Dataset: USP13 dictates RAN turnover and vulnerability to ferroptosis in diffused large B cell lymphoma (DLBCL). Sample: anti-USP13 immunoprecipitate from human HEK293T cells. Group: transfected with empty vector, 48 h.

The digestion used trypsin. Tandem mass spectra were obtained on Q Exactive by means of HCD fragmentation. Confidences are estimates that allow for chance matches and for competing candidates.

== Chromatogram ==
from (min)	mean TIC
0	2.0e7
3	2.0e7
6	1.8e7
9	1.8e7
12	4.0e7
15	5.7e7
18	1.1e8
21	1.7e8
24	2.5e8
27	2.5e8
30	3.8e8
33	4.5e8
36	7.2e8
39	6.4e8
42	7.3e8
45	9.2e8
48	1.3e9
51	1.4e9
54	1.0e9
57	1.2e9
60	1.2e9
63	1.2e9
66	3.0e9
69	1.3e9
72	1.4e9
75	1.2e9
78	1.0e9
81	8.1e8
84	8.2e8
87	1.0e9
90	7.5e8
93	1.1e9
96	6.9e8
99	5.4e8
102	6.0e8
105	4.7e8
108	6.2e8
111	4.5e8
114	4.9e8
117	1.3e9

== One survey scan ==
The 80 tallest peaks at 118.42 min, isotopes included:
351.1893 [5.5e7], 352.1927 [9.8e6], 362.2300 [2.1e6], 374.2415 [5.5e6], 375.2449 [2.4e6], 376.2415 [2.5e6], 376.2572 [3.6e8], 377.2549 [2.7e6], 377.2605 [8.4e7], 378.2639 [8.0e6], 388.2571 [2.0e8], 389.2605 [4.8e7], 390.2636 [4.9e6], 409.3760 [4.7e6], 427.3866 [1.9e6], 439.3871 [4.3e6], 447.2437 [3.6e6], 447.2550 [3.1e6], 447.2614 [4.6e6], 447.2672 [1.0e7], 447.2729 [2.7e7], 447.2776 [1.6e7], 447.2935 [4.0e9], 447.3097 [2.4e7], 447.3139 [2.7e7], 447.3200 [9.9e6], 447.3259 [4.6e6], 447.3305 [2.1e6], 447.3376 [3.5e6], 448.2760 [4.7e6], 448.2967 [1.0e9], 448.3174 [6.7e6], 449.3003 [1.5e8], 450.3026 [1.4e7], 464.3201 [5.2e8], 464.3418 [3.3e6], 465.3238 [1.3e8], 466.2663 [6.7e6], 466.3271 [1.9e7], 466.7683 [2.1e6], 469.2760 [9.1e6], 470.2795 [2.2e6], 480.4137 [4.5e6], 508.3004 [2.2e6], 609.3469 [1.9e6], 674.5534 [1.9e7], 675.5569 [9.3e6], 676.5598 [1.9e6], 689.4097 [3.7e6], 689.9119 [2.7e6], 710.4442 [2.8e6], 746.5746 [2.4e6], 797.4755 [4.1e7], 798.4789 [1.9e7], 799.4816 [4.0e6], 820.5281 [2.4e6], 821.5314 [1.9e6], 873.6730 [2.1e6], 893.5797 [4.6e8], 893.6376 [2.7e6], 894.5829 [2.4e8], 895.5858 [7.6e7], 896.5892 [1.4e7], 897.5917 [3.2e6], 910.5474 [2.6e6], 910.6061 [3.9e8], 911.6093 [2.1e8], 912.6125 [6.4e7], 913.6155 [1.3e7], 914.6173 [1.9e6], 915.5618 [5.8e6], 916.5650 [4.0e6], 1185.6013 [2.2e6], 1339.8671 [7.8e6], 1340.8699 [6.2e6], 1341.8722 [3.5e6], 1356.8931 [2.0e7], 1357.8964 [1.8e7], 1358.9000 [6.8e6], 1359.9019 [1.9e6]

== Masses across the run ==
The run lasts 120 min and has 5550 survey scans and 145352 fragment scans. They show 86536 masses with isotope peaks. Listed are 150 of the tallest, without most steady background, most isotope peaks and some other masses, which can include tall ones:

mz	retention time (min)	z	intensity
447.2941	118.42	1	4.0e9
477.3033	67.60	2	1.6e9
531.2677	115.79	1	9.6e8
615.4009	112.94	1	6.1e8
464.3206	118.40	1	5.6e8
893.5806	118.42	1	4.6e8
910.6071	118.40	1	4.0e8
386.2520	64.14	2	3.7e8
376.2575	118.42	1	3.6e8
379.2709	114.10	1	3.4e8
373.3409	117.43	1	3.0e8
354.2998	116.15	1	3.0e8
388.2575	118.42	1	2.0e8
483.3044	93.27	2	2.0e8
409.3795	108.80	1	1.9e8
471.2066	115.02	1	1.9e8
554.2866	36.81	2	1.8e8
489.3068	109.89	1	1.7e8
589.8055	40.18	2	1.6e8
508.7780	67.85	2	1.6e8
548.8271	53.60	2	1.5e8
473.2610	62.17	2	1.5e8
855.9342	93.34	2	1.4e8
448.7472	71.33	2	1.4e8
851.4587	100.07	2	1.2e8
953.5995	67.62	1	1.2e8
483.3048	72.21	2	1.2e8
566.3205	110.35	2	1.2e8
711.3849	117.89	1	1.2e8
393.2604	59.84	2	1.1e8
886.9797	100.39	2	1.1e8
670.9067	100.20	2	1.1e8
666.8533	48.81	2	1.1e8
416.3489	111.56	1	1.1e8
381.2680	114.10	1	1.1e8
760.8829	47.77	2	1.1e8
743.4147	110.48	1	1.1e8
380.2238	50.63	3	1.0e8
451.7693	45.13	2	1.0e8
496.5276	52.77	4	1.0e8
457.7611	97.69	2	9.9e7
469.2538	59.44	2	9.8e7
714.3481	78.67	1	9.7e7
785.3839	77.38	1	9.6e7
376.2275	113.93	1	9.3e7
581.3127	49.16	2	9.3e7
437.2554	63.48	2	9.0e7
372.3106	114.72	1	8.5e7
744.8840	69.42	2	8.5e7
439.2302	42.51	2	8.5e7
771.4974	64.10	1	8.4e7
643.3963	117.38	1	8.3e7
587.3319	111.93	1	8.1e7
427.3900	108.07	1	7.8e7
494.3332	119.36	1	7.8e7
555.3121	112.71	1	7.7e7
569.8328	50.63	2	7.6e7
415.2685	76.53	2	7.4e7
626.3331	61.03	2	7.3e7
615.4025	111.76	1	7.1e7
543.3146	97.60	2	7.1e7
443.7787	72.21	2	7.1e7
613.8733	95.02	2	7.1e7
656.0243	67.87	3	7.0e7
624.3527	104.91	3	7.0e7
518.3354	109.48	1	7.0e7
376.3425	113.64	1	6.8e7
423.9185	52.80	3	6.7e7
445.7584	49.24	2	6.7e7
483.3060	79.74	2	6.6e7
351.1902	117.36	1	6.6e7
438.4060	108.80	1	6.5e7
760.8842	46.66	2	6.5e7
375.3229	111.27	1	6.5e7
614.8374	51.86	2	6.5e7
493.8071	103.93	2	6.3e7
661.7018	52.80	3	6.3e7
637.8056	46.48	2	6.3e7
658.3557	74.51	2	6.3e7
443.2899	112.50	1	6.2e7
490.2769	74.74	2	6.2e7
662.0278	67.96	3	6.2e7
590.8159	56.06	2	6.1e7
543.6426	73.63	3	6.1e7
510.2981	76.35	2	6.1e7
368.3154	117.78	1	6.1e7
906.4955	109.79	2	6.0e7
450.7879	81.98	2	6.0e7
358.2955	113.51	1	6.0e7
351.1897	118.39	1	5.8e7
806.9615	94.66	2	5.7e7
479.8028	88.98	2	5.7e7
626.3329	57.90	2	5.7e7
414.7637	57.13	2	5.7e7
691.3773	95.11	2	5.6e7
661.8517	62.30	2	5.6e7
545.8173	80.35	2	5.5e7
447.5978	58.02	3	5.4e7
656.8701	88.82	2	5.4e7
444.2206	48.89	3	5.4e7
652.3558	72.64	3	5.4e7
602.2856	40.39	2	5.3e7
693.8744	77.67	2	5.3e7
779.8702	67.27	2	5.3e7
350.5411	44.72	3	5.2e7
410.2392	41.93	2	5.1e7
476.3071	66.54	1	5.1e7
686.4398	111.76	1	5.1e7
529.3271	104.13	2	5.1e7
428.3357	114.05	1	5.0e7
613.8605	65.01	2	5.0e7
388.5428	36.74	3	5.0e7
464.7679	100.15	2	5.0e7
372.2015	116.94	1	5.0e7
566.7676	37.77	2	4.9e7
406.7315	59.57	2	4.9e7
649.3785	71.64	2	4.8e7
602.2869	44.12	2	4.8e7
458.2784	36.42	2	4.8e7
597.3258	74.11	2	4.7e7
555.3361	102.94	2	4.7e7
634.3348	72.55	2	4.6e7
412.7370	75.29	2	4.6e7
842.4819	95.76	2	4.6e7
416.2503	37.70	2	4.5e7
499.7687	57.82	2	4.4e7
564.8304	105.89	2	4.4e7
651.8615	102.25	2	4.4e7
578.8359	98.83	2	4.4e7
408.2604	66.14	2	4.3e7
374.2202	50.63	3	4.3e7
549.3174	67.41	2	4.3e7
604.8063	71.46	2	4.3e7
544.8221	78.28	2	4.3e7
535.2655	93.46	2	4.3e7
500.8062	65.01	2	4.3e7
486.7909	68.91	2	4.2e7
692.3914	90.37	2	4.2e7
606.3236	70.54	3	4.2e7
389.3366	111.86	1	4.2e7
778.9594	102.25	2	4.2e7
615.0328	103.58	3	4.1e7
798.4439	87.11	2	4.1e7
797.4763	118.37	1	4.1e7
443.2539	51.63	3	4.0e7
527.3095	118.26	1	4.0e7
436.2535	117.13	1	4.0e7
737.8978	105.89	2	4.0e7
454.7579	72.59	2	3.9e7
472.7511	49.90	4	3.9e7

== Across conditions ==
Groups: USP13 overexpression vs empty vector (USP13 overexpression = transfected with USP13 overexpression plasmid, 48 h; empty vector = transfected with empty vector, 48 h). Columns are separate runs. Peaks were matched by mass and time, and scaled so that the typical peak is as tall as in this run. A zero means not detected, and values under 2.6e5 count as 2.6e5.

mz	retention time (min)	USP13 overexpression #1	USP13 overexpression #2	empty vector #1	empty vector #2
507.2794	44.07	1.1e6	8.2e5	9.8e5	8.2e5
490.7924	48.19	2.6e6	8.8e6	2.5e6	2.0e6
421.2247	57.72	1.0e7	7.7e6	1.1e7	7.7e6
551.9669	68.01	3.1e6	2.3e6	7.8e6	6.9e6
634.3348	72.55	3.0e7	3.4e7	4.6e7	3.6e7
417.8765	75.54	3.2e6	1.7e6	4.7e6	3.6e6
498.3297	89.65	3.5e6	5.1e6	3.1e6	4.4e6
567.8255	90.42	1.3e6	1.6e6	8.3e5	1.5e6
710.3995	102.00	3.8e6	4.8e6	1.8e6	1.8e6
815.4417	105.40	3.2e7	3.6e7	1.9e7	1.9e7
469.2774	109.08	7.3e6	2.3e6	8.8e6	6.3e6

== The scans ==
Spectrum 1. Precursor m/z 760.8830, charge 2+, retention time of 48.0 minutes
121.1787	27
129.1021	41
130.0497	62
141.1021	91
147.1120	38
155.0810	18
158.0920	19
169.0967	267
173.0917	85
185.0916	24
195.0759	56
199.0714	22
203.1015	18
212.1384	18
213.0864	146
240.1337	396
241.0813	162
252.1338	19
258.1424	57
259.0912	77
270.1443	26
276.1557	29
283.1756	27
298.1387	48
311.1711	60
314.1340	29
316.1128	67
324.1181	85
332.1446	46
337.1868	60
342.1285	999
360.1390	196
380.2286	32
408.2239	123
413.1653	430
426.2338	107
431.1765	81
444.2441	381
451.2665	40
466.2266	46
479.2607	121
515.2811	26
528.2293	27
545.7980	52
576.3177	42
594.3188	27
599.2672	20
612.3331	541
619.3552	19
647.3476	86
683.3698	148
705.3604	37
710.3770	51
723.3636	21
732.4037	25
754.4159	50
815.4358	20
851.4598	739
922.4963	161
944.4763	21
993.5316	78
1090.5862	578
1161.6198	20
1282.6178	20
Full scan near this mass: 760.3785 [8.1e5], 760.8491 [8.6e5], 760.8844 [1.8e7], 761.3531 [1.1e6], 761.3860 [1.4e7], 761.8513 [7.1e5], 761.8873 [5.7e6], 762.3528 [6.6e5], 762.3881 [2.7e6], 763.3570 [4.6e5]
Assignment: (ac)-SETAPAAPAAPAPAEK
Match probability: 0.90
Source protein: Histone H1.4 (H1-4, P10412)
Fragment ions: {"y_1-H2O": 129.1021, "b_1": 130.0497, "int(AP-CO)": 141.1021, "y_1": 147.1120, "int(TA-H2O)": 155.0810, "int(AP)": 169.0967, "int(TA)": 173.0917, "int(APA)": 240.1337, "b_2-H2O": 241.0813, "int(TAP-H2O)": 252.1338, "y_2-H2O": 258.1424, "b_2": 259.0912, "int(TAP)": 270.1443, "y_2": 276.1557, "int(PAE)": 298.1387, "int(APAA)": 311.1711, "a_3": 332.1446, "int(PAAP)": 337.1868, "b_3-H2O": 342.1285, "b_3": 360.1390, "int(PAAPA)": 408.2239, "b_4-H2O": 413.1653, "y_9(2+)": 426.2338, "b_4": 431.1765, "y_4": 444.2441, "int(PAPAE)": 466.2266, "int(PAAPAA)": 479.2607, "y_5": 515.2811, "b_5": 528.2293, "y_12(2+)": 545.7980, "y_6-H2O": 594.3188, "b_6": 599.2672, "y_6": 612.3331, "y_7": 683.3698, "y_9": 851.4598, "y_10": 922.4963, "y_11": 993.5316, "y_12": 1090.5862, "y_13": 1161.6198}

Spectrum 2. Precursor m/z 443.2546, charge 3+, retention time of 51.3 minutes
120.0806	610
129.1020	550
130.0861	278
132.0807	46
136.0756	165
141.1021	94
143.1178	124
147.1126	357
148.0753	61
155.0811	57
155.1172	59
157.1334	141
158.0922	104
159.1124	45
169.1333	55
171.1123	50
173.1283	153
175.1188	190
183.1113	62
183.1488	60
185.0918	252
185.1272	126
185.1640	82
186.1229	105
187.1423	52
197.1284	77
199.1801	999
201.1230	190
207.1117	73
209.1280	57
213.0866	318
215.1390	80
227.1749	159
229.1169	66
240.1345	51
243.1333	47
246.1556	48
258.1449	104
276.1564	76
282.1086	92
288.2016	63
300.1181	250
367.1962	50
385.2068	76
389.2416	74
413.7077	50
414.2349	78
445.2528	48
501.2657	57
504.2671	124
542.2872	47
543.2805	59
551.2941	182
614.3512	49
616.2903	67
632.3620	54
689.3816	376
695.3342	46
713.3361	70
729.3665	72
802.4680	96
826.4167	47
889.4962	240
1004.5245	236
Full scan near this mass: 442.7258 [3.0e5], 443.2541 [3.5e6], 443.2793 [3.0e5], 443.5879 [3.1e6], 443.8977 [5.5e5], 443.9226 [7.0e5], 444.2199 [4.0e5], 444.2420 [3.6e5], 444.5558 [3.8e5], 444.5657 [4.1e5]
Assignment: LIPDSIGKDIEK
Match probability: 0.99
Source protein: Small ribosomal subunit protein eS1 (RPS3A, P61247)
Fragment ions: {"y_1-H2O": 129.1020, "y_1-NH3": 130.0861, "int(IG-CO)": 143.1178, "y_1": 147.1126, "int(IG)": 171.1123, "int(SI-CO)": 173.1283, "int(SI-H2O)": 183.1113, "int(PD-CO)": 185.0918, "int(GK)": 186.1229, "a_2": 199.1801, "int(SI)": 201.1230, "int(PD)": 213.0866, "int(IE-CO)": 215.1390, "b_2": 227.1749, "int(DI)": 229.1169, "int(IE)": 243.1333, "y_2-H2O": 258.1449, "y_2": 276.1564, "int(PDS-H2O)": 282.1086, "int(PDS)": 300.1181, "y_3": 389.2416, "int(IGKD)": 414.2349, "y_8(2+)": 445.2528, "y_4": 504.2671, "y_10-H2O(2+)": 542.2872, "y_10(2+)": 551.2941, "y_5-H2O": 614.3512, "y_5": 632.3620, "y_6": 689.3816, "y_7": 802.4680, "y_8": 889.4962, "y_9": 1004.5245}

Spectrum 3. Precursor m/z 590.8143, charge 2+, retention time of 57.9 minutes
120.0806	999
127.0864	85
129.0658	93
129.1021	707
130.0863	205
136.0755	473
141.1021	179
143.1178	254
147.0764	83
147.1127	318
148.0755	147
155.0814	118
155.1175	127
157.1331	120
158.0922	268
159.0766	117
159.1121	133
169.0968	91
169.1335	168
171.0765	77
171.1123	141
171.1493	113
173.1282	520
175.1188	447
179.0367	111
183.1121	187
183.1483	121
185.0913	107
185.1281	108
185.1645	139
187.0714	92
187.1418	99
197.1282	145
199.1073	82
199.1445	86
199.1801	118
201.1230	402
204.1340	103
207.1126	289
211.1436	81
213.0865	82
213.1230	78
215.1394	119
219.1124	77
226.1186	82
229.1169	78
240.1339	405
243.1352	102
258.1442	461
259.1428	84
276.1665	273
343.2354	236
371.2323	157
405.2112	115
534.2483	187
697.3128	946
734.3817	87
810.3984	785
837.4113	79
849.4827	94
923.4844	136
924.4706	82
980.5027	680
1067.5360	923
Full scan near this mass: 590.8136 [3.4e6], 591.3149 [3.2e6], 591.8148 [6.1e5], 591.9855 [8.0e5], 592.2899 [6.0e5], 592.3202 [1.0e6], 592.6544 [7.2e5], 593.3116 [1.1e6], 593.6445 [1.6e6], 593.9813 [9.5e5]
Assignment: ISGLIYEETR
Match probability: 0.99
Source protein: Histone H4 (H4C1, P62805)
Fragment ions: {"imm. Y": 136.0755, "int(GL-CO)": 143.1178, "y_1-NH3": 158.0922, "int(GL)": 171.1123, "a_2": 173.1282, "y_1": 175.1188, "b_2-H2O": 183.1121, "b_2": 201.1230, "b_3-H2O": 240.1339, "b_3": 258.1442, "y_2-NH3": 259.1428, "y_2": 276.1665, "a_4": 343.2354, "b_4": 371.2323, "y_3": 405.2112, "y_4": 534.2483, "y_5": 697.3128, "y_6": 810.3984, "y_7": 923.4844, "y_8": 980.5027, "y_9": 1067.5360}

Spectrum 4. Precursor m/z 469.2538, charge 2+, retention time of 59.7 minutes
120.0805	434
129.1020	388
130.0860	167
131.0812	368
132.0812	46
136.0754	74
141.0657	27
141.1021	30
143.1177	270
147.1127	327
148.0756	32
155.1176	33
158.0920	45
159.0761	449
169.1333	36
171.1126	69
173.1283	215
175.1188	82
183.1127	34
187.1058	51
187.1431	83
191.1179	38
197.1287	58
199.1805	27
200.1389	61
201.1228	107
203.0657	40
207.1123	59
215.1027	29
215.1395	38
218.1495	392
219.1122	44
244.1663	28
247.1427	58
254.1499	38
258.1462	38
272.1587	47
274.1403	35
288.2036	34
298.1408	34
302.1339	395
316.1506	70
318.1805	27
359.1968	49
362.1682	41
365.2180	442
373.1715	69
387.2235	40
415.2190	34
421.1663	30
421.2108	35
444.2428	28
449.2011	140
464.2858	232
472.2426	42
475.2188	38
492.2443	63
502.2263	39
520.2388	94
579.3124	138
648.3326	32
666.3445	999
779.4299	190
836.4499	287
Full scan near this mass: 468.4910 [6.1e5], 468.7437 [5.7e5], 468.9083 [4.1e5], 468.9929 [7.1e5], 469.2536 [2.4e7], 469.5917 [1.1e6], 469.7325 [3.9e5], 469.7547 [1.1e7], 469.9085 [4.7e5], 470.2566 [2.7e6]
Assignment: TGISDVFAK
Match probability: 0.99
Source protein: Nucleolin (NCL, P19338)
Fragment ions: {"imm. F": 120.0805, "y_1-H2O": 129.1020, "y_1-NH3": 130.0860, "a_2": 131.0812, "b_2-H2O": 141.0657, "int(GI-CO)": 143.1177, "y_1": 147.1127, "b_2": 159.0761, "int(GI)": 171.1126, "int(DV-CO)": 187.1058, "int(FA-CO)": 191.1179, "y_2-H2O": 200.1389, "y_2-NH3": 201.1228, "int(SD)": 203.0657, "int(DV)": 215.1027, "y_2": 218.1495, "int(FA)": 219.1122, "a_3": 244.1663, "int(VF)": 247.1427, "b_3-H2O": 254.1499, "int(GIS)": 258.1462, "b_3": 272.1587, "int(ISD-H2O)": 298.1408, "int(SDV)": 302.1339, "int(ISD)": 316.1506, "int(VFA)": 318.1805, "int(DVF)": 362.1682, "y_3": 365.2180, "int(GISD)": 373.1715, "int(ISDV)": 415.2190, "int(SDVF)": 449.2011, "y_4": 464.2858, "y_5": 579.3124, "y_6-H2O": 648.3326, "y_6": 666.3445, "y_7": 779.4299, "y_8": 836.4499}

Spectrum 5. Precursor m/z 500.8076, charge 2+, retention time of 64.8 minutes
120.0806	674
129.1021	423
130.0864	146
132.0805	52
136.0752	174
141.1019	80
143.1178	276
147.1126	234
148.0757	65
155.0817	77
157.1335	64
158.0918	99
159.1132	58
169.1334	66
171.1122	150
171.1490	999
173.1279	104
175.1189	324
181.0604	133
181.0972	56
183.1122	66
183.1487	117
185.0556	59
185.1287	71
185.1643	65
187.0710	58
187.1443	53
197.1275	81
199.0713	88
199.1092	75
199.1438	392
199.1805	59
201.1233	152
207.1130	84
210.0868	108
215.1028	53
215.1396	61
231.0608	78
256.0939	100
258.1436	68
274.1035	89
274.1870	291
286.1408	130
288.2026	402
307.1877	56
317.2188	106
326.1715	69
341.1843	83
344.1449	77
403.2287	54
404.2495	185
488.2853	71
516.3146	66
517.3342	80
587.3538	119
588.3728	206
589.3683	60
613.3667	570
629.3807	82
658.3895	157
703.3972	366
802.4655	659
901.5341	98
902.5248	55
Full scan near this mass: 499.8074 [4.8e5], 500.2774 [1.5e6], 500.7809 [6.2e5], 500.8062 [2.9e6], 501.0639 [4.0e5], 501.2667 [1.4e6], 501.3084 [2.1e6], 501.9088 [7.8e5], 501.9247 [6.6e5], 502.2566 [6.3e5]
Assignment: VVVDALSGLK
Match probability: 0.99
Source protein: Creatine kinase U-type, mitochondrial (CKMT1A, P12532)
Fragment ions: {"y_1-H2O": 129.1021, "y_1-NH3": 130.0864, "y_1": 147.1126, "a_2": 171.1490, "b_2": 199.1438, "int(LSG)": 258.1436, "int(VDA)": 286.1408, "y_3": 317.2188, "y_4": 404.2495, "y_5": 517.3342, "y_6": 588.3728, "y_6 iso1": 589.3683, "y_7": 703.3972, "y_8": 802.4655, "y_9": 901.5341, "y_9 iso1": 902.5248}

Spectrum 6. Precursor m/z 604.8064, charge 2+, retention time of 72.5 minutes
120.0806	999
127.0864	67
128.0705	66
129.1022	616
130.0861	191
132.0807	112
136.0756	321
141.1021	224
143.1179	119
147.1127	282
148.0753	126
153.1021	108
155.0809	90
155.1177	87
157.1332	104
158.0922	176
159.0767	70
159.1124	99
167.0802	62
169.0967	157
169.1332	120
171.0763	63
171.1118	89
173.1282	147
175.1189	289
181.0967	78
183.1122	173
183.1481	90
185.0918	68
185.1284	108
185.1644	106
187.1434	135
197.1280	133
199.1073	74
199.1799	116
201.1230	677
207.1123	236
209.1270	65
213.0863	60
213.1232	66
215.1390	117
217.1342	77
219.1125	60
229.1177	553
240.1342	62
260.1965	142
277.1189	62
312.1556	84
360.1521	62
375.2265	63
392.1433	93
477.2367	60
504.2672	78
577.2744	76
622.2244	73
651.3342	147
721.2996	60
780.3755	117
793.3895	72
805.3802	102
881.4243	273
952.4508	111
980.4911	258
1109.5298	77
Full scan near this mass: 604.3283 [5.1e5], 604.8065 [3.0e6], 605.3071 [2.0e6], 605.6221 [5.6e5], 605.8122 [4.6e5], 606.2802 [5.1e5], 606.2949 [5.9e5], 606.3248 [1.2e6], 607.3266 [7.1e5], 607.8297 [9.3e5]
Assignment: VEVTEFEDIK
Match probability: 0.99
Source protein: Protein SET (SET, Q01105) (or a close relative)
Fragment ions: {"imm. F": 120.0806, "y_1-H2O": 129.1022, "y_1-NH3": 130.0861, "y_1": 147.1127, "a_2": 201.1230, "b_2": 229.1177, "y_2": 260.1965, "y_3": 375.2265, "int(FED)": 392.1433, "int(VTEF)": 477.2367, "y_4": 504.2672, "y_5": 651.3342, "y_6": 780.3755, "y_7": 881.4243, "y_8": 980.4911, "y_9": 1109.5298}

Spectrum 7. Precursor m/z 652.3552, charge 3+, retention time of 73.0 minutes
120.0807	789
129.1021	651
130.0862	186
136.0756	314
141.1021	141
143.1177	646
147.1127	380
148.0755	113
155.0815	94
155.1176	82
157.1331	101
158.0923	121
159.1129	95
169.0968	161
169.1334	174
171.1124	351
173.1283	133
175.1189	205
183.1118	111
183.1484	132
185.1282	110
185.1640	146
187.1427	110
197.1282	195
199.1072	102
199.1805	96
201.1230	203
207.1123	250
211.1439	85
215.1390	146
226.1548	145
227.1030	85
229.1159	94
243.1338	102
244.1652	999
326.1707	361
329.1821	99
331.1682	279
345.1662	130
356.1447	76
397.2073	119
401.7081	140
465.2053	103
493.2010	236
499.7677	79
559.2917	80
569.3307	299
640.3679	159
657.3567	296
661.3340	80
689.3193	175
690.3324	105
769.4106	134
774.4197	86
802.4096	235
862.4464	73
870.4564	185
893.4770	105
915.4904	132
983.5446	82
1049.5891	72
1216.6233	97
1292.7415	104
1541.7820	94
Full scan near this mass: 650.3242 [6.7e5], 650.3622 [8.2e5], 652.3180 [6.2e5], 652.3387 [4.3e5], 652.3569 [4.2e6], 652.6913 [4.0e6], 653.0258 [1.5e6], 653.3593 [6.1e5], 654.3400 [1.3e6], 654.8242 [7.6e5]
Assignment: VAPEEHPVLLTEAPLN(deam)PK
Match probability: 0.98
Source protein: Actin, cytoplasmic 2 (ACTG1, P63261) (or a close relative)
Fragment ions: {"y_1-H2O": 129.1021, "y_1-NH3": 130.0862, "a_2": 143.1177, "y_1": 147.1127, "b_2": 171.1124, "y_2-H2O": 226.1548, "y_2": 244.1652, "int(PLN(deam))": 326.1707, "int(PEE)": 356.1447, "b_4": 397.2073, "int(PEEH)": 493.2010, "y_5": 569.3307, "y_6": 640.3679, "int(PEEHPV)": 689.3193, "int(PEEHPV) iso1": 690.3324, "y_7": 769.4106, "y_8": 870.4564, "y_9": 983.5446, "y_12": 1292.7415}

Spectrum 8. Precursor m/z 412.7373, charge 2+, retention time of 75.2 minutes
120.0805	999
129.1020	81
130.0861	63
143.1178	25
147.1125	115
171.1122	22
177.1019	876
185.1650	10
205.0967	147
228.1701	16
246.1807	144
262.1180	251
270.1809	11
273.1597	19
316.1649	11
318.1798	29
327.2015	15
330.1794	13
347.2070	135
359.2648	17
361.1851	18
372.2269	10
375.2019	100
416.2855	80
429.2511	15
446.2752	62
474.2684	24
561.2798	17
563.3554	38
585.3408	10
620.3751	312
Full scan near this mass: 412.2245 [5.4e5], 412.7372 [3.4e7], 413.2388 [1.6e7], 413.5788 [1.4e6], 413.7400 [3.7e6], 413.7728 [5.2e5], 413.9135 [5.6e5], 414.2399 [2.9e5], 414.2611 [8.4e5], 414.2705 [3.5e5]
Assignment: GFGFGLVK
Match probability: 0.99
Source protein: Non-selective voltage-gated ion channel VDAC2 (VDAC2, P45880)
Fragment ions: {"imm. F": 120.0805, "y_1-H2O": 129.1020, "y_1-NH3": 130.0861, "int(GL-CO)": 143.1178, "y_1": 147.1125, "int(GL)": 171.1122, "a_2": 177.1019, "b_2": 205.0967, "y_2-H2O": 228.1701, "y_2": 246.1807, "b_3": 262.1180, "int(GLV)": 270.1809, "int(FGL)": 318.1798, "y_3": 359.2648, "int(GFGL)": 375.2019, "y_4": 416.2855, "b_6-H2O": 561.2798, "y_5": 563.3554, "y_6": 620.3751}

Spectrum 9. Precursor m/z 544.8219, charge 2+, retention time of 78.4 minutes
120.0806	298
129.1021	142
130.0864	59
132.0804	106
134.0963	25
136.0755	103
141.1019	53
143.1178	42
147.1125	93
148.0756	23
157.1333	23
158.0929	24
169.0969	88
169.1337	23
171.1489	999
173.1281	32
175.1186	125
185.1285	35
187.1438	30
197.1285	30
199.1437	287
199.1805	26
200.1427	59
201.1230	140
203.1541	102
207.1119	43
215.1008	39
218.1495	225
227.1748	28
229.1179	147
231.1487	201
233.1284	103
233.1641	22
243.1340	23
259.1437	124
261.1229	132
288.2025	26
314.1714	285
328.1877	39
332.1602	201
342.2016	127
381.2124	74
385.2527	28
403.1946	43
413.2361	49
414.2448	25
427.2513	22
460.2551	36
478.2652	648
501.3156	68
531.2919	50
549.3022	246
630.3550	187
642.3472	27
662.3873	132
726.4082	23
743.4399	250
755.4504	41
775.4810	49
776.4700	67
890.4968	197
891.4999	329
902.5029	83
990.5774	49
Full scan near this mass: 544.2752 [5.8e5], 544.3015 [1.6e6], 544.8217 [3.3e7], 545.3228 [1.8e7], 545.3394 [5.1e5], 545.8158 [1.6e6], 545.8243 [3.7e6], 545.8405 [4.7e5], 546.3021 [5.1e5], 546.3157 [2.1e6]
Assignment: VVDLLAPYAK
Match probability: 0.99
Source protein: ATP synthase F(1) complex subunit beta, mitochondrial (ATP5F1B, P06576)
Fragment ions: {"y_1-H2O": 129.1021, "y_1-NH3": 130.0864, "imm. Y": 136.0755, "int(AP-CO)": 141.1019, "y_1": 147.1125, "int(LA-CO)": 157.1333, "int(AP)": 169.0969, "a_2": 171.1489, "int(LA)": 185.1285, "b_2": 199.1437, "int(LL-CO)": 199.1805, "y_2-H2O": 200.1427, "y_2-NH3": 201.1230, "int(VD)": 215.1008, "y_2": 218.1495, "int(LL)": 227.1748, "int(DL)": 229.1179, "int(PY-CO)": 233.1284, "int(PY)": 261.1229, "b_3": 314.1714, "int(VDL)": 328.1877, "int(APY)": 332.1602, "int(DLL)": 342.2016, "y_3": 381.2124, "int(APYA)": 403.1946, "int(DLLA)": 413.2361, "int(DLLA) iso1": 414.2448, "b_4": 427.2513, "y_4-H2O": 460.2551, "y_4": 478.2652, "y_5": 549.3022, "y_6": 662.3873, "y_8": 890.4968}

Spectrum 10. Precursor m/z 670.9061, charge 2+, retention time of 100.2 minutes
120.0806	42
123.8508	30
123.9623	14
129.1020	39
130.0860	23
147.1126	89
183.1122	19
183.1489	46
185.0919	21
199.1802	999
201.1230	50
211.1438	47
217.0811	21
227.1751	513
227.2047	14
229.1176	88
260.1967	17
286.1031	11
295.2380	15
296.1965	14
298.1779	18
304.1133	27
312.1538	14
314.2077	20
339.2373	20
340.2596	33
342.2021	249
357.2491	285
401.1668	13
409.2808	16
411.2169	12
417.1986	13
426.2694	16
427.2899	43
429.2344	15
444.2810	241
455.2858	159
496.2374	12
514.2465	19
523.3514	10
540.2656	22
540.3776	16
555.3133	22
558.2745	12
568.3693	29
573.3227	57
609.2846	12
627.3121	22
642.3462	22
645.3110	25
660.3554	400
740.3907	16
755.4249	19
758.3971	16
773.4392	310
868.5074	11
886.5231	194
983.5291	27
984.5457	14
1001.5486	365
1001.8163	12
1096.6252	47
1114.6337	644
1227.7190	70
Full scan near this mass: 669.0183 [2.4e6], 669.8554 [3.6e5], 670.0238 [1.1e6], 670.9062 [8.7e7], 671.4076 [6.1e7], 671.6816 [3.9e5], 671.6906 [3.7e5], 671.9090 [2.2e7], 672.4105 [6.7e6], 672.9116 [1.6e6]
Assignment: IILDLISESPIK
Match probability: 0.99
Source protein: Heterogeneous nuclear ribonucleoprotein K (HNRNPK, P61978)
Fragment ions: {"y_1-H2O": 129.1020, "y_1-NH3": 130.0860, "y_1": 147.1126, "int(IS-H2O)": 183.1122, "int(PI-CO)": 183.1489, "int(SP)": 185.0919, "a_2": 199.1802, "int(IS)": 201.1230, "int(PI)": 211.1438, "int(SE)": 217.0811, "b_2": 227.1751, "int(LD)": 229.1176, "y_2": 260.1967, "int(SES-H2O)": 286.1031, "int(LIS-H2O)": 296.1965, "int(SPI)": 298.1779, "int(SES)": 304.1133, "int(LIS)": 314.2077, "y_3-H2O": 339.2373, "b_3": 340.2596, "int(ILD)": 342.2021, "y_3": 357.2491, "int(SESP)": 401.1668, "int(ISES)": 417.1986, "y_4-H2O": 426.2694, "a_4": 427.2899, "int(DLIS)": 429.2344, "y_4": 444.2810, "b_4": 455.2858, "a_5": 540.3776, "y_5-H2O": 555.3133, "b_5": 568.3693, "y_5": 573.3227, "y_6-H2O": 642.3462, "y_6": 660.3554, "y_7-H2O": 755.4249, "y_7": 773.4392, "y_8-H2O": 868.5074, "y_8": 886.5231, "y_9": 1001.5486, "y_10-H2O": 1096.6252, "y_10": 1114.6337, "y_11": 1227.7190}

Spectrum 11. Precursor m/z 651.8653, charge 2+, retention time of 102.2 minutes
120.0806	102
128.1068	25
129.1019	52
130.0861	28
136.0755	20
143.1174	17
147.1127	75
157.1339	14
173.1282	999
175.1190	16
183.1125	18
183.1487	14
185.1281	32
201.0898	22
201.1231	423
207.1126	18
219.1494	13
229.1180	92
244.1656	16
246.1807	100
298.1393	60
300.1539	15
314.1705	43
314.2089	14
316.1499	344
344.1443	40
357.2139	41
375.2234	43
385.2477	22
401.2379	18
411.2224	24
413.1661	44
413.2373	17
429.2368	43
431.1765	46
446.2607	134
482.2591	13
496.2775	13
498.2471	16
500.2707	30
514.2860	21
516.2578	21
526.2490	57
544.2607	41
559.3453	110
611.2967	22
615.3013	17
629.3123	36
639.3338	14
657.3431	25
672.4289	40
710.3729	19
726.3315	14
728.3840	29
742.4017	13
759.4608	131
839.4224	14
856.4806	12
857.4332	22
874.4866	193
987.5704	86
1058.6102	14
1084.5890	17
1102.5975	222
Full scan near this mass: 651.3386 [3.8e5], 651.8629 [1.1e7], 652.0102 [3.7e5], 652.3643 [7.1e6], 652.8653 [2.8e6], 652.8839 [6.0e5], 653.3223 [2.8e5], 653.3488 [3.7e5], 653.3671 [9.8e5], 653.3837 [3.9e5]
Assignment: SLDLDSIIAEVK
Match probability: 0.99
Source protein: Keratin, type II cytoskeletal 1 (KRT1, P04264) (or a close relative), a common contaminant
Fragment ions: {"y_1-H2O": 129.1019, "y_1-NH3": 130.0861, "y_1": 147.1127, "int(IA-CO)": 157.1339, "a_2": 173.1282, "b_2-H2O": 183.1125, "int(IA)": 185.1281, "int(AE)": 201.0898, "b_2": 201.1231, "int(LD)": 229.1180, "y_2": 246.1807, "b_3-H2O": 298.1393, "int(AEV)": 300.1539, "int(IAE)": 314.1705, "int(SII)": 314.2089, "b_3": 316.1499, "int(DLD)": 344.1443, "y_3-H2O": 357.2139, "y_3": 375.2234, "int(SIIA)": 385.2477, "a_4": 401.2379, "b_4-H2O": 411.2224, "int(IAEV)": 413.2373, "b_4": 429.2368, "int(DLDS)": 431.1765, "y_4": 446.2607, "a_5": 516.2578, "b_5-H2O": 526.2490, "b_5": 544.2607, "y_5": 559.3453, "y_6": 672.4289, "y_7": 759.4608, "y_8-H2O": 856.4806, "y_8": 874.4866, "y_9": 987.5704, "y_10-H2O": 1084.5890, "y_10": 1102.5975}

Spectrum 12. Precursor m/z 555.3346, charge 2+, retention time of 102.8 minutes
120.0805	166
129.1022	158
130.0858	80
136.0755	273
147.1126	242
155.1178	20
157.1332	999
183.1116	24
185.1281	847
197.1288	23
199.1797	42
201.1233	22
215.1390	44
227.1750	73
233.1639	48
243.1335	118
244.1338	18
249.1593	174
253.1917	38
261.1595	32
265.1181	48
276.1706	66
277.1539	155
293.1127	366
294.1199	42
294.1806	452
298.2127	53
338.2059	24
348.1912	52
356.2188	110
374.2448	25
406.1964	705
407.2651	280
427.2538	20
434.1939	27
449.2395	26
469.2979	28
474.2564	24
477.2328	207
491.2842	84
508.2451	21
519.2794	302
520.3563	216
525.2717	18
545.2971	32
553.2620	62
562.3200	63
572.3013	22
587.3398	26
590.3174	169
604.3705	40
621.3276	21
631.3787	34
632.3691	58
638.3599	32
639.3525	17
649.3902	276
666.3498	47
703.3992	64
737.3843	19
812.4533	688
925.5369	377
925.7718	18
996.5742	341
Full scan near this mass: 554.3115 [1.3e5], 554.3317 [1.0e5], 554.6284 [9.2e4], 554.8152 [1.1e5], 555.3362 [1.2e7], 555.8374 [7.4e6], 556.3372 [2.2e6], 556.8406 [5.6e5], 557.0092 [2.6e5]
Assignment: IAIYELLFK
Match probability: 0.99
Source protein: Small ribosomal subunit protein eS10 (RPS10, P46783)
Fragment ions: {"imm. F": 120.0805, "y_1-H2O": 129.1022, "y_1-NH3": 130.0858, "imm. Y": 136.0755, "y_1": 147.1126, "a_2": 157.1332, "b_2": 185.1281, "int(LL-CO)": 199.1797, "int(EL-CO)": 215.1390, "int(LL)": 227.1750, "int(LF-CO)": 233.1639, "int(EL)": 243.1335, "int(EL) iso1": 244.1338, "int(LF)": 261.1595, "int(YE-CO)": 265.1181, "y_2-H2O": 276.1706, "y_2-NH3": 277.1539, "int(YE)": 293.1127, "int(YE) iso1": 294.1199, "y_2": 294.1806, "b_3": 298.2127, "int(ELL-H2O)": 338.2059, "int(AIY)": 348.1912, "int(ELL)": 356.2188, "int(LLF)": 374.2448, "int(IYE)": 406.1964, "y_3": 407.2651, "int(AIYE)": 477.2328, "int(IYEL)": 519.2794, "a_5": 562.3200, "b_5-H2O": 572.3013, "b_5": 590.3174, "y_5-H2O": 631.3787, "y_5-NH3": 632.3691, "y_5": 649.3902, "b_6": 703.3992, "y_6": 812.4533, "y_7": 925.5369, "y_8": 996.5742}

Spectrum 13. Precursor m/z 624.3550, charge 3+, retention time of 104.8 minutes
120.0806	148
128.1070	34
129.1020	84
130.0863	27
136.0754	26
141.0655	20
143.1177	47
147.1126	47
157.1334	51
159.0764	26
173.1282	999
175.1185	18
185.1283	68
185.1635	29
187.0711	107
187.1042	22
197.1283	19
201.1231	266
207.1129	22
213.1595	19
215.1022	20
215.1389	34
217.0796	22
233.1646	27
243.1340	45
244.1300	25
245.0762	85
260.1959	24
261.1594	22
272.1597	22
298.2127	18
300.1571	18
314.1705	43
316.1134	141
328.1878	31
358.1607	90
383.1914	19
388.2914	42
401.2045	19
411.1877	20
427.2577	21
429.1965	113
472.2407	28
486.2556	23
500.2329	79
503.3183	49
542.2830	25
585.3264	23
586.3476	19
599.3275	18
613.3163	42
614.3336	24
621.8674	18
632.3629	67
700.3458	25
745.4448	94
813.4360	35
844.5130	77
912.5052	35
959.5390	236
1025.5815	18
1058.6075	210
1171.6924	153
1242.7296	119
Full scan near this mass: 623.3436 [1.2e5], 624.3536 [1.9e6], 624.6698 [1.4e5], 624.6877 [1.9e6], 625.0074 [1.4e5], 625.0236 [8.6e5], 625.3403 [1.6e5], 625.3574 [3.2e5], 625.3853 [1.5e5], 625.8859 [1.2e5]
Assignment: SLADELALVDVLEDKLK
Match probability: 0.99
Source protein: L-lactate dehydrogenase B chain (LDHB, P07195)
Fragment ions: {"y_1-H2O": 129.1020, "y_1-NH3": 130.0863, "y_1": 147.1126, "int(LA-CO)": 157.1334, "int(AD-CO)": 159.0764, "a_2": 173.1282, "int(LA)": 185.1283, "int(LV-CO)": 185.1635, "int(AD)": 187.0711, "int(VD-CO)": 187.1042, "b_2": 201.1231, "int(LV)": 213.1595, "int(VD)": 215.1022, "int(EL-CO)": 215.1389, "int(DE-CO)": 217.0796, "int(EL)": 243.1340, "int(DK)": 244.1300, "int(DE)": 245.0762, "y_2": 260.1959, "b_3": 272.1597, "int(LAL)": 298.2127, "int(LAD)": 300.1571, "int(ELA)": 314.1705, "int(ADE)": 316.1134, "int(LVD)": 328.1878, "int(DEL)": 358.1607, "y_3": 388.2914, "int(ELAL)": 427.2577, "int(LADE)": 429.1965, "int(LEDK)": 486.2556, "y_4": 503.3183, "y_10(2+)": 586.3476, "y_11(2+)": 621.8674, "y_5": 632.3629, "b_7": 700.3458, "y_6": 745.4448, "b_8": 813.4360, "y_7": 844.5130, "b_9": 912.5052, "y_8": 959.5390, "y_9": 1058.6075, "y_10": 1171.6924, "y_11": 1242.7296}

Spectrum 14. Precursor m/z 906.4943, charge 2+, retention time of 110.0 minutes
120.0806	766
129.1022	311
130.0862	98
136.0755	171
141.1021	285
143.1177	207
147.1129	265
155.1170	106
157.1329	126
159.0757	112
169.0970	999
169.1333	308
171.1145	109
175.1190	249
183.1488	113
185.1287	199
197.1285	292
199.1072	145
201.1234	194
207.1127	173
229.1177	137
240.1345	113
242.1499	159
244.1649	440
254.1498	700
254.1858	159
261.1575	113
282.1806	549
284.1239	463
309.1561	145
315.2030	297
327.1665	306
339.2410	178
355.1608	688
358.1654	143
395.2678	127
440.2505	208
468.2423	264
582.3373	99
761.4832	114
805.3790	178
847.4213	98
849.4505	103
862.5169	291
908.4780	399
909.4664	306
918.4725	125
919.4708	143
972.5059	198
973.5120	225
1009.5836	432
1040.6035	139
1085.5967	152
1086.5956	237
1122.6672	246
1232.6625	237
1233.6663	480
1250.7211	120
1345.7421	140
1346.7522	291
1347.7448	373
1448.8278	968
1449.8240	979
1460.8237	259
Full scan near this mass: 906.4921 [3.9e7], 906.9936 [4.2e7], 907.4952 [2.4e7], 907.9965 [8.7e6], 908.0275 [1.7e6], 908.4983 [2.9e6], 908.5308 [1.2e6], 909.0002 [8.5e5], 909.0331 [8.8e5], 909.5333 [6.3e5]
Assignment: N(deam)APAIIFIDELDAIAPK
Match probability: 0.80
Could also be: other (prob. 0.20)
Source protein: Transitional endoplasmic reticulum ATPase (VCP, P55072), if the peptide is right
Fragment ions: {"imm. F": 120.0806, "y_1-H2O": 129.1022, "y_1-NH3": 130.0862, "y_1": 147.1129, "a_2": 159.0757, "y_2": 244.1649, "b_3": 284.1239, "y_3": 315.2030, "a_4": 327.1665, "b_4": 355.1608, "a_5": 440.2505, "b_5": 468.2423}

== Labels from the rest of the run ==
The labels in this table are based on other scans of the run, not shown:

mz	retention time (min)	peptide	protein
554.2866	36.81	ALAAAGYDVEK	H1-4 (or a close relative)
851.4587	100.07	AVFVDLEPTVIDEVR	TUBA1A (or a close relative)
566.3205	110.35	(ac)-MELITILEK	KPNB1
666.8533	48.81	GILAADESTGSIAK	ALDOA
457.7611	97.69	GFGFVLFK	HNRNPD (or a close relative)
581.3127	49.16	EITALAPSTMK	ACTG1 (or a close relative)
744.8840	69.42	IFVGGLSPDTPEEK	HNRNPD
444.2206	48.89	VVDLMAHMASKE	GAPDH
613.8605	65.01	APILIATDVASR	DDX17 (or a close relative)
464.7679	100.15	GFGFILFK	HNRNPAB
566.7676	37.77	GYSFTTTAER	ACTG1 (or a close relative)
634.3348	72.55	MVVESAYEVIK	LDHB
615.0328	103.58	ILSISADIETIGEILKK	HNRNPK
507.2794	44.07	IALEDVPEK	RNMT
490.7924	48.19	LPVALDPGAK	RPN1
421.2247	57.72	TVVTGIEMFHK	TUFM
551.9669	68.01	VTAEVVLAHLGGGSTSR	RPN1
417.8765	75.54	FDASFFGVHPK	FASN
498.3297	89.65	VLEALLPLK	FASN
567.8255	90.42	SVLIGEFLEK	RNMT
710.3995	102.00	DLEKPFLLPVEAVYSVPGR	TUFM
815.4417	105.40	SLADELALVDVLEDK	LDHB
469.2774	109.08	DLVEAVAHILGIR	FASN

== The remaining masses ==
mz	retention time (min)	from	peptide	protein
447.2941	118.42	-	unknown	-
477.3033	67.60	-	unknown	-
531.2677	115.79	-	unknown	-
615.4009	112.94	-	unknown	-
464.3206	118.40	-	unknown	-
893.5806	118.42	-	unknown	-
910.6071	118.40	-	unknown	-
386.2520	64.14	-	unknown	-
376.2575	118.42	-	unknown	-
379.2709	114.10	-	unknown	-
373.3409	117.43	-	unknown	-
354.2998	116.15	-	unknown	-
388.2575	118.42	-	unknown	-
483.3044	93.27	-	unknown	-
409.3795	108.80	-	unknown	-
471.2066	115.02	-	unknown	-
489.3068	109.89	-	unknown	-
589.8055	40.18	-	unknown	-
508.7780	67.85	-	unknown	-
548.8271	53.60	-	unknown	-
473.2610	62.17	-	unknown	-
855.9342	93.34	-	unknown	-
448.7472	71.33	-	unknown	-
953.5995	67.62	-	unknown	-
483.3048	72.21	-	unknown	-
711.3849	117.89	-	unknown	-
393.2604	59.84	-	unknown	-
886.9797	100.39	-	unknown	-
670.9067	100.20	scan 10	IILDLISESPIK	HNRNPK
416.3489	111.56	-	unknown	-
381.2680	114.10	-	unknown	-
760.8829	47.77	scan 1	(ac)-SETAPAAPAAPAPAEK	H1-4
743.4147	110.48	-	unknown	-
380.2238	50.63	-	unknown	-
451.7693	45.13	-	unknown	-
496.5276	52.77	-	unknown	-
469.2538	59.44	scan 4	TGISDVFAK	NCL
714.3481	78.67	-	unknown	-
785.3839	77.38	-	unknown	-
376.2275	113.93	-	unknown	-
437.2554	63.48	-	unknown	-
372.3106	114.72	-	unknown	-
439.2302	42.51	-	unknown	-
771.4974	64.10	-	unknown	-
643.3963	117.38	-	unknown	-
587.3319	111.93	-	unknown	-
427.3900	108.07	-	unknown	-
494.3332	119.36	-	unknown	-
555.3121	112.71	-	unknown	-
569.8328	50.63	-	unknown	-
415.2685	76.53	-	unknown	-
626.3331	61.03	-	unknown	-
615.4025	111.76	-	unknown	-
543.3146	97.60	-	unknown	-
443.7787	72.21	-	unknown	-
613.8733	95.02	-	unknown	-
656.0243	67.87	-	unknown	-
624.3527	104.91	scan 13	SLADELALVDVLEDKLK	LDHB
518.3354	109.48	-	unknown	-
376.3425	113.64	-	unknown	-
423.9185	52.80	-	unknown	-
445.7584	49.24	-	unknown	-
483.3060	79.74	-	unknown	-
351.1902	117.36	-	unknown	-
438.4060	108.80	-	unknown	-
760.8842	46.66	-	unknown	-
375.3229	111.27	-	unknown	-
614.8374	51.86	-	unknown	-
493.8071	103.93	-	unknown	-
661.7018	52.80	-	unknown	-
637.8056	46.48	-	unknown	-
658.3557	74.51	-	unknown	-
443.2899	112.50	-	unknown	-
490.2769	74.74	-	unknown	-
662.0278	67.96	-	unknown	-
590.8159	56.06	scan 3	ISGLIYEETR	H4C1
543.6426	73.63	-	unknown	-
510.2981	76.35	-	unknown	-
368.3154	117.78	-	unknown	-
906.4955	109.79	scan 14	N(deam)APAIIFIDELDAIAPK (uncertain)	VCP, if the peptide is right
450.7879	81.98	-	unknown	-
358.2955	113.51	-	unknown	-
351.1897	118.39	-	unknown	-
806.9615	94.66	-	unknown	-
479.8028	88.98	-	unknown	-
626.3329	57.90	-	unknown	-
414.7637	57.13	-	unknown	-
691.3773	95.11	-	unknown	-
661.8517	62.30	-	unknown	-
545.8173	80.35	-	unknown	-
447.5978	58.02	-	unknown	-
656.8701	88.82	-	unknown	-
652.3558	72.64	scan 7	VAPEEHPVLLTEAPLN(deam)PK	ACTG1 (or a close relative)
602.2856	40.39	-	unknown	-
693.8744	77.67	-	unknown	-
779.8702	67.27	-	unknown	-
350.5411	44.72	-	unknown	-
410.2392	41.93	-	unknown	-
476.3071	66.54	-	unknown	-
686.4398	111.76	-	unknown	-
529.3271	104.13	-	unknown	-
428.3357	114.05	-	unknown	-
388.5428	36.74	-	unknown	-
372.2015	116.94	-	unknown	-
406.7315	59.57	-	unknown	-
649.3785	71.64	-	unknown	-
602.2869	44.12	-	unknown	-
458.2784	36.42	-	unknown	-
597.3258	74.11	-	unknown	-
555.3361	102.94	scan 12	IAIYELLFK	RPS10
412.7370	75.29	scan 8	GFGFGLVK	VDAC2
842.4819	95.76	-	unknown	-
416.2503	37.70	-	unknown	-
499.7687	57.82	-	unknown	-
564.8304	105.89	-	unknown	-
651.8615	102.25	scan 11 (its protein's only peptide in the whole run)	SLDLDSIIAEVK	KRT1 (or a close relative), a contaminant (rests on one peptide)
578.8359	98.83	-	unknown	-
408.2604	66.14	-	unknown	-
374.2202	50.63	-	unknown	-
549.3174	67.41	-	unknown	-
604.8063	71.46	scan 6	VEVTEFEDIK	SET (or a close relative)
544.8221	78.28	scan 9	VVDLLAPYAK	ATP5F1B
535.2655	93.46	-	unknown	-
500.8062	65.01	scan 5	VVVDALSGLK	CKMT1A
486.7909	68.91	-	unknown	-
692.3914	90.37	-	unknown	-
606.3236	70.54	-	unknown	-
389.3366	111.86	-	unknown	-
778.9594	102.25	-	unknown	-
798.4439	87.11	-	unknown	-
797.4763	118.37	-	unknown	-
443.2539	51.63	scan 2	LIPDSIGKDIEK	RPS3A
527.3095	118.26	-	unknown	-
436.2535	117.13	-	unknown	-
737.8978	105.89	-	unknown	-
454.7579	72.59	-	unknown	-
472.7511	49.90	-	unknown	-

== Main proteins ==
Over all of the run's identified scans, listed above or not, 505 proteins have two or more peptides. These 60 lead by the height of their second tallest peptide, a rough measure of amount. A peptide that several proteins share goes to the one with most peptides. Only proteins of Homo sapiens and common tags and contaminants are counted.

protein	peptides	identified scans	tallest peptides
Histone H1.4 (H1-4, P10412)	9	53	1.8e8 1.4e8 1.1e8
Heterogeneous nuclear ribonucleoprotein D0 (HNRNPD, Q14103)	4	11	9.9e7 8.5e7 4.7e6
Actin, cytoplasmic 2 (ACTG1, P63261) (or a close relative)	14	66	9.3e7 5.4e7 4.9e7
60 kDa heat shock protein, mitochondrial (HSPD1, P10809)	13	53	6.5e7 5.3e7 2.2e7
L-lactate dehydrogenase B chain (LDHB, P07195)	8	19	7.0e7 4.6e7 2.5e7
ATP synthase F(1) complex subunit beta, mitochondrial (ATP5F1B, P06576)	8	30	6.0e7 4.3e7 1.7e7
Heterogeneous nuclear ribonucleoprotein K (HNRNPK, P61978)	7	76	1.1e8 4.1e7 8.0e6
Histone H4 (H4C1, P62805)	9	45	6.1e7 3.5e7 3.2e7
Tubulin alpha-1A chain (TUBA1A, Q71U36) (or a close relative)	7	42	1.2e8 3.2e7 1.8e7
T-complex protein 1 subunit zeta (CCT6A, P40227)	8	23	3.4e7 3.1e7 1.5e7
L-lactate dehydrogenase A chain (LDHA, P00338)	5	19	3.1e7 3.0e7 2.0e7
Probable ATP-dependent RNA helicase DDX17 (DDX17, Q92841)	5	9	5.0e7 2.8e7 2.0e7
ATP synthase F(1) complex subunit alpha, mitochondrial (ATP5F1A, P25705)	9	45	3.8e7 2.6e7 6.0e6
Creatine kinase B-type (CKB, P12277)	5	45	2.7e7 2.4e7 6.3e6
Malate dehydrogenase, mitochondrial (MDH2, P40926)	7	24	2.4e7 2.4e7 2.4e7
Tubulin beta chain (TUBB, P07437)	7	36	2.5e7 2.2e7 9.2e6
Pyruvate kinase PKM (PKM, P14618)	10	39	6.8e7 2.1e7 1.4e7
T-complex protein 1 subunit theta (CCT8, P50990)	11	22	4.9e7 2.1e7 1.7e7
Poly [ADP-ribose] polymerase 1 (PARP1, P09874)	16	54	2.7e7 2.0e7 1.8e7
Heterogeneous nuclear ribonucleoprotein A/B (HNRNPAB, Q99729)	5	22	5.0e7 2.0e7 4.1e6
Peroxiredoxin-6 (PRDX6, P30041)	5	16	2.6e7 2.0e7 7.7e6
Hypoxanthine-guanine phosphoribosyltransferase (HPRT1, P00492)	6	9	3.4e7 2.0e7 1.1e7
Peptidyl-prolyl cis-trans isomerase B (PPIB, P23284)	4	9	4.3e7 1.9e7 1.1e7
Heat shock cognate 71 kDa protein (HSPA8, P11142)	14	39	3.7e7 1.8e7 1.6e7
Transitional endoplasmic reticulum ATPase (VCP, P55072)	8	18	6.0e7 1.7e7 5.2e6
Heterogeneous nuclear ribonucleoproteins A2/B1 (HNRNPA2B1, P22626)	11	88	2.0e7 1.6e7 1.3e7
Annexin A5 (ANXA5, P08758)	8	14	1.9e7 1.5e7 6.2e6
Histone H2A.Z (H2AZ1, P0C0S5) (or a close relative)	3	9	2.5e7 1.5e7 9.1e6
Ras-related protein Rab-7a (RAB7A, P51149)	2	5	1.7e7 1.5e7
Non-selective voltage-gated ion channel VDAC2 (VDAC2, P45880)	2	14	4.6e7 1.4e7
Non-selective voltage-gated ion channel VDAC1 (VDAC1, P21796)	3	12	2.1e7 1.4e7 1.9e6
T-complex protein 1 subunit beta (CCT2, P78371)	9	25	1.4e7 1.3e7 9.3e6
Phosphoglycerate kinase 1 (PGK1, P00558)	7	16	2.5e7 1.3e7 6.9e6
Peptidyl-prolyl cis-trans isomerase A (PPIA, P62937)	5	15	7.4e7 1.3e7 2.1e6
Alpha-2-macroglobulin (A2M, Q7SIH1, Bos taurus), a common contaminant	11	24	1.5e7 1.2e7 9.3e6
Heterogeneous nuclear ribonucleoprotein U (HNRNPU, Q00839)	4	21	1.9e7 1.2e7 3.0e6
Endoplasmin (HSP90B1, P14625)	8	19	1.6e7 1.2e7 1.1e6
Protein disulfide-isomerase (P4HB, P07237)	7	16	1.3e7 1.2e7 9.7e6
RNA-binding motif protein, X chromosome (RBMX, P38159)	3	10	1.5e7 1.2e7 1.0e7
Elongation factor 1-gamma (EEF1G, P26641)	3	5	2.5e7 1.2e7 3.2e6
Elongation factor 2 (EEF2, P13639)	12	43	1.2e8 1.1e7 5.8e6
Elongation factor 1-alpha 1 (EEF1A1, P68104) (or a close relative)	9	31	8.4e7 1.1e7 7.4e6
Large ribosomal subunit protein uL1 (RPL10A, P62906)	3	13	1.6e7 1.1e7 7.8e5
Ubiquitin-like modifier-activating enzyme 1 (UBA1, P22314)	5	12	3.7e7 1.1e7 4.1e6
Proteasome subunit alpha type-4 (PSMA4, P25789)	3	7	1.7e7 1.1e7 1.9e6
Heterogeneous nuclear ribonucleoprotein C-like 1 (HNRNPCL1, O60812) (or a close relative)	2	5	1.5e7 1.1e7
Serine hydroxymethyltransferase, mitochondrial (SHMT2, P34897)	5	12	1.5e7 1.0e7 3.3e6
Heat shock protein HSP 90-beta (HSP90AB1, P08238)	13	76	2.1e7 9.8e6 7.5e6
T-complex protein 1 subunit delta (CCT4, P50991)	5	17	1.5e7 9.7e6 7.2e6
Interleukin enhancer-binding factor 2 (ILF2, Q12905)	7	22	2.2e7 9.5e6 3.9e6
Peroxiredoxin-2 (PRDX2, P32119)	4	7	1.8e7 9.4e6 6.9e6
Coatomer subunit gamma-1 (COPG1, Q9Y678)	2	2	1.2e7 9.3e6
Large ribosomal subunit protein uL22 (RPL17, P18621)	2	5	1.2e7 9.2e6
Nucleolin (NCL, P19338)	14	46	9.8e7 8.9e6 8.2e6
Albumin (ALB, P02769, Bos taurus), a common contaminant	7	20	1.0e7 8.8e6 6.3e6
Plastin-3 (PLS3, P13797)	3	12	1.1e7 8.8e6 3.7e6
Electron transfer flavoprotein subunit alpha, mitochondrial (ETFA, P13804)	3	3	1.0e7 8.6e6 6.2e5
Endoplasmic reticulum chaperone BiP (HSPA5, P11021)	9	21	1.1e7 8.5e6 5.9e6
C-1-tetrahydrofolate synthase, cytoplasmic (MTHFD1, P11586)	7	8	1.3e7 8.4e6 3.1e6
X-ray repair cross-complementing protein 6 (XRCC6, P12956)	11	32	1.1e7 8.3e6 6.0e6

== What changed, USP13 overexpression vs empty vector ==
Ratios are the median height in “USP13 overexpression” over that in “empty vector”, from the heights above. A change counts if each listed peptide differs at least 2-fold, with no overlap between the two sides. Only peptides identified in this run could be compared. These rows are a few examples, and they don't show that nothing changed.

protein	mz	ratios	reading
Elongation factor Tu, mitochondrial (TUFM, P49411)	421.2247, 710.3995	0.95, 2.4	no clear change
Dolichyl-diphosphooligosaccharide--protein glycosyltransferase subunit 1 (RPN1, P04843)	551.9669, 490.7924	0.37, 2.5	no clear change
L-lactate dehydrogenase B chain (LDHB, P07195)	634.3348, 815.4417	0.78, 1.8	no clear change
mRNA cap guanine-N(7) methyltransferase (RNMT, O43148)	507.2794, 567.8255	1.1, 1.2	no clear change
Fatty acid synthase (FASN, P49327)	469.2774, 417.8765, 498.3297	0.64, 0.59, 1.1	no clear change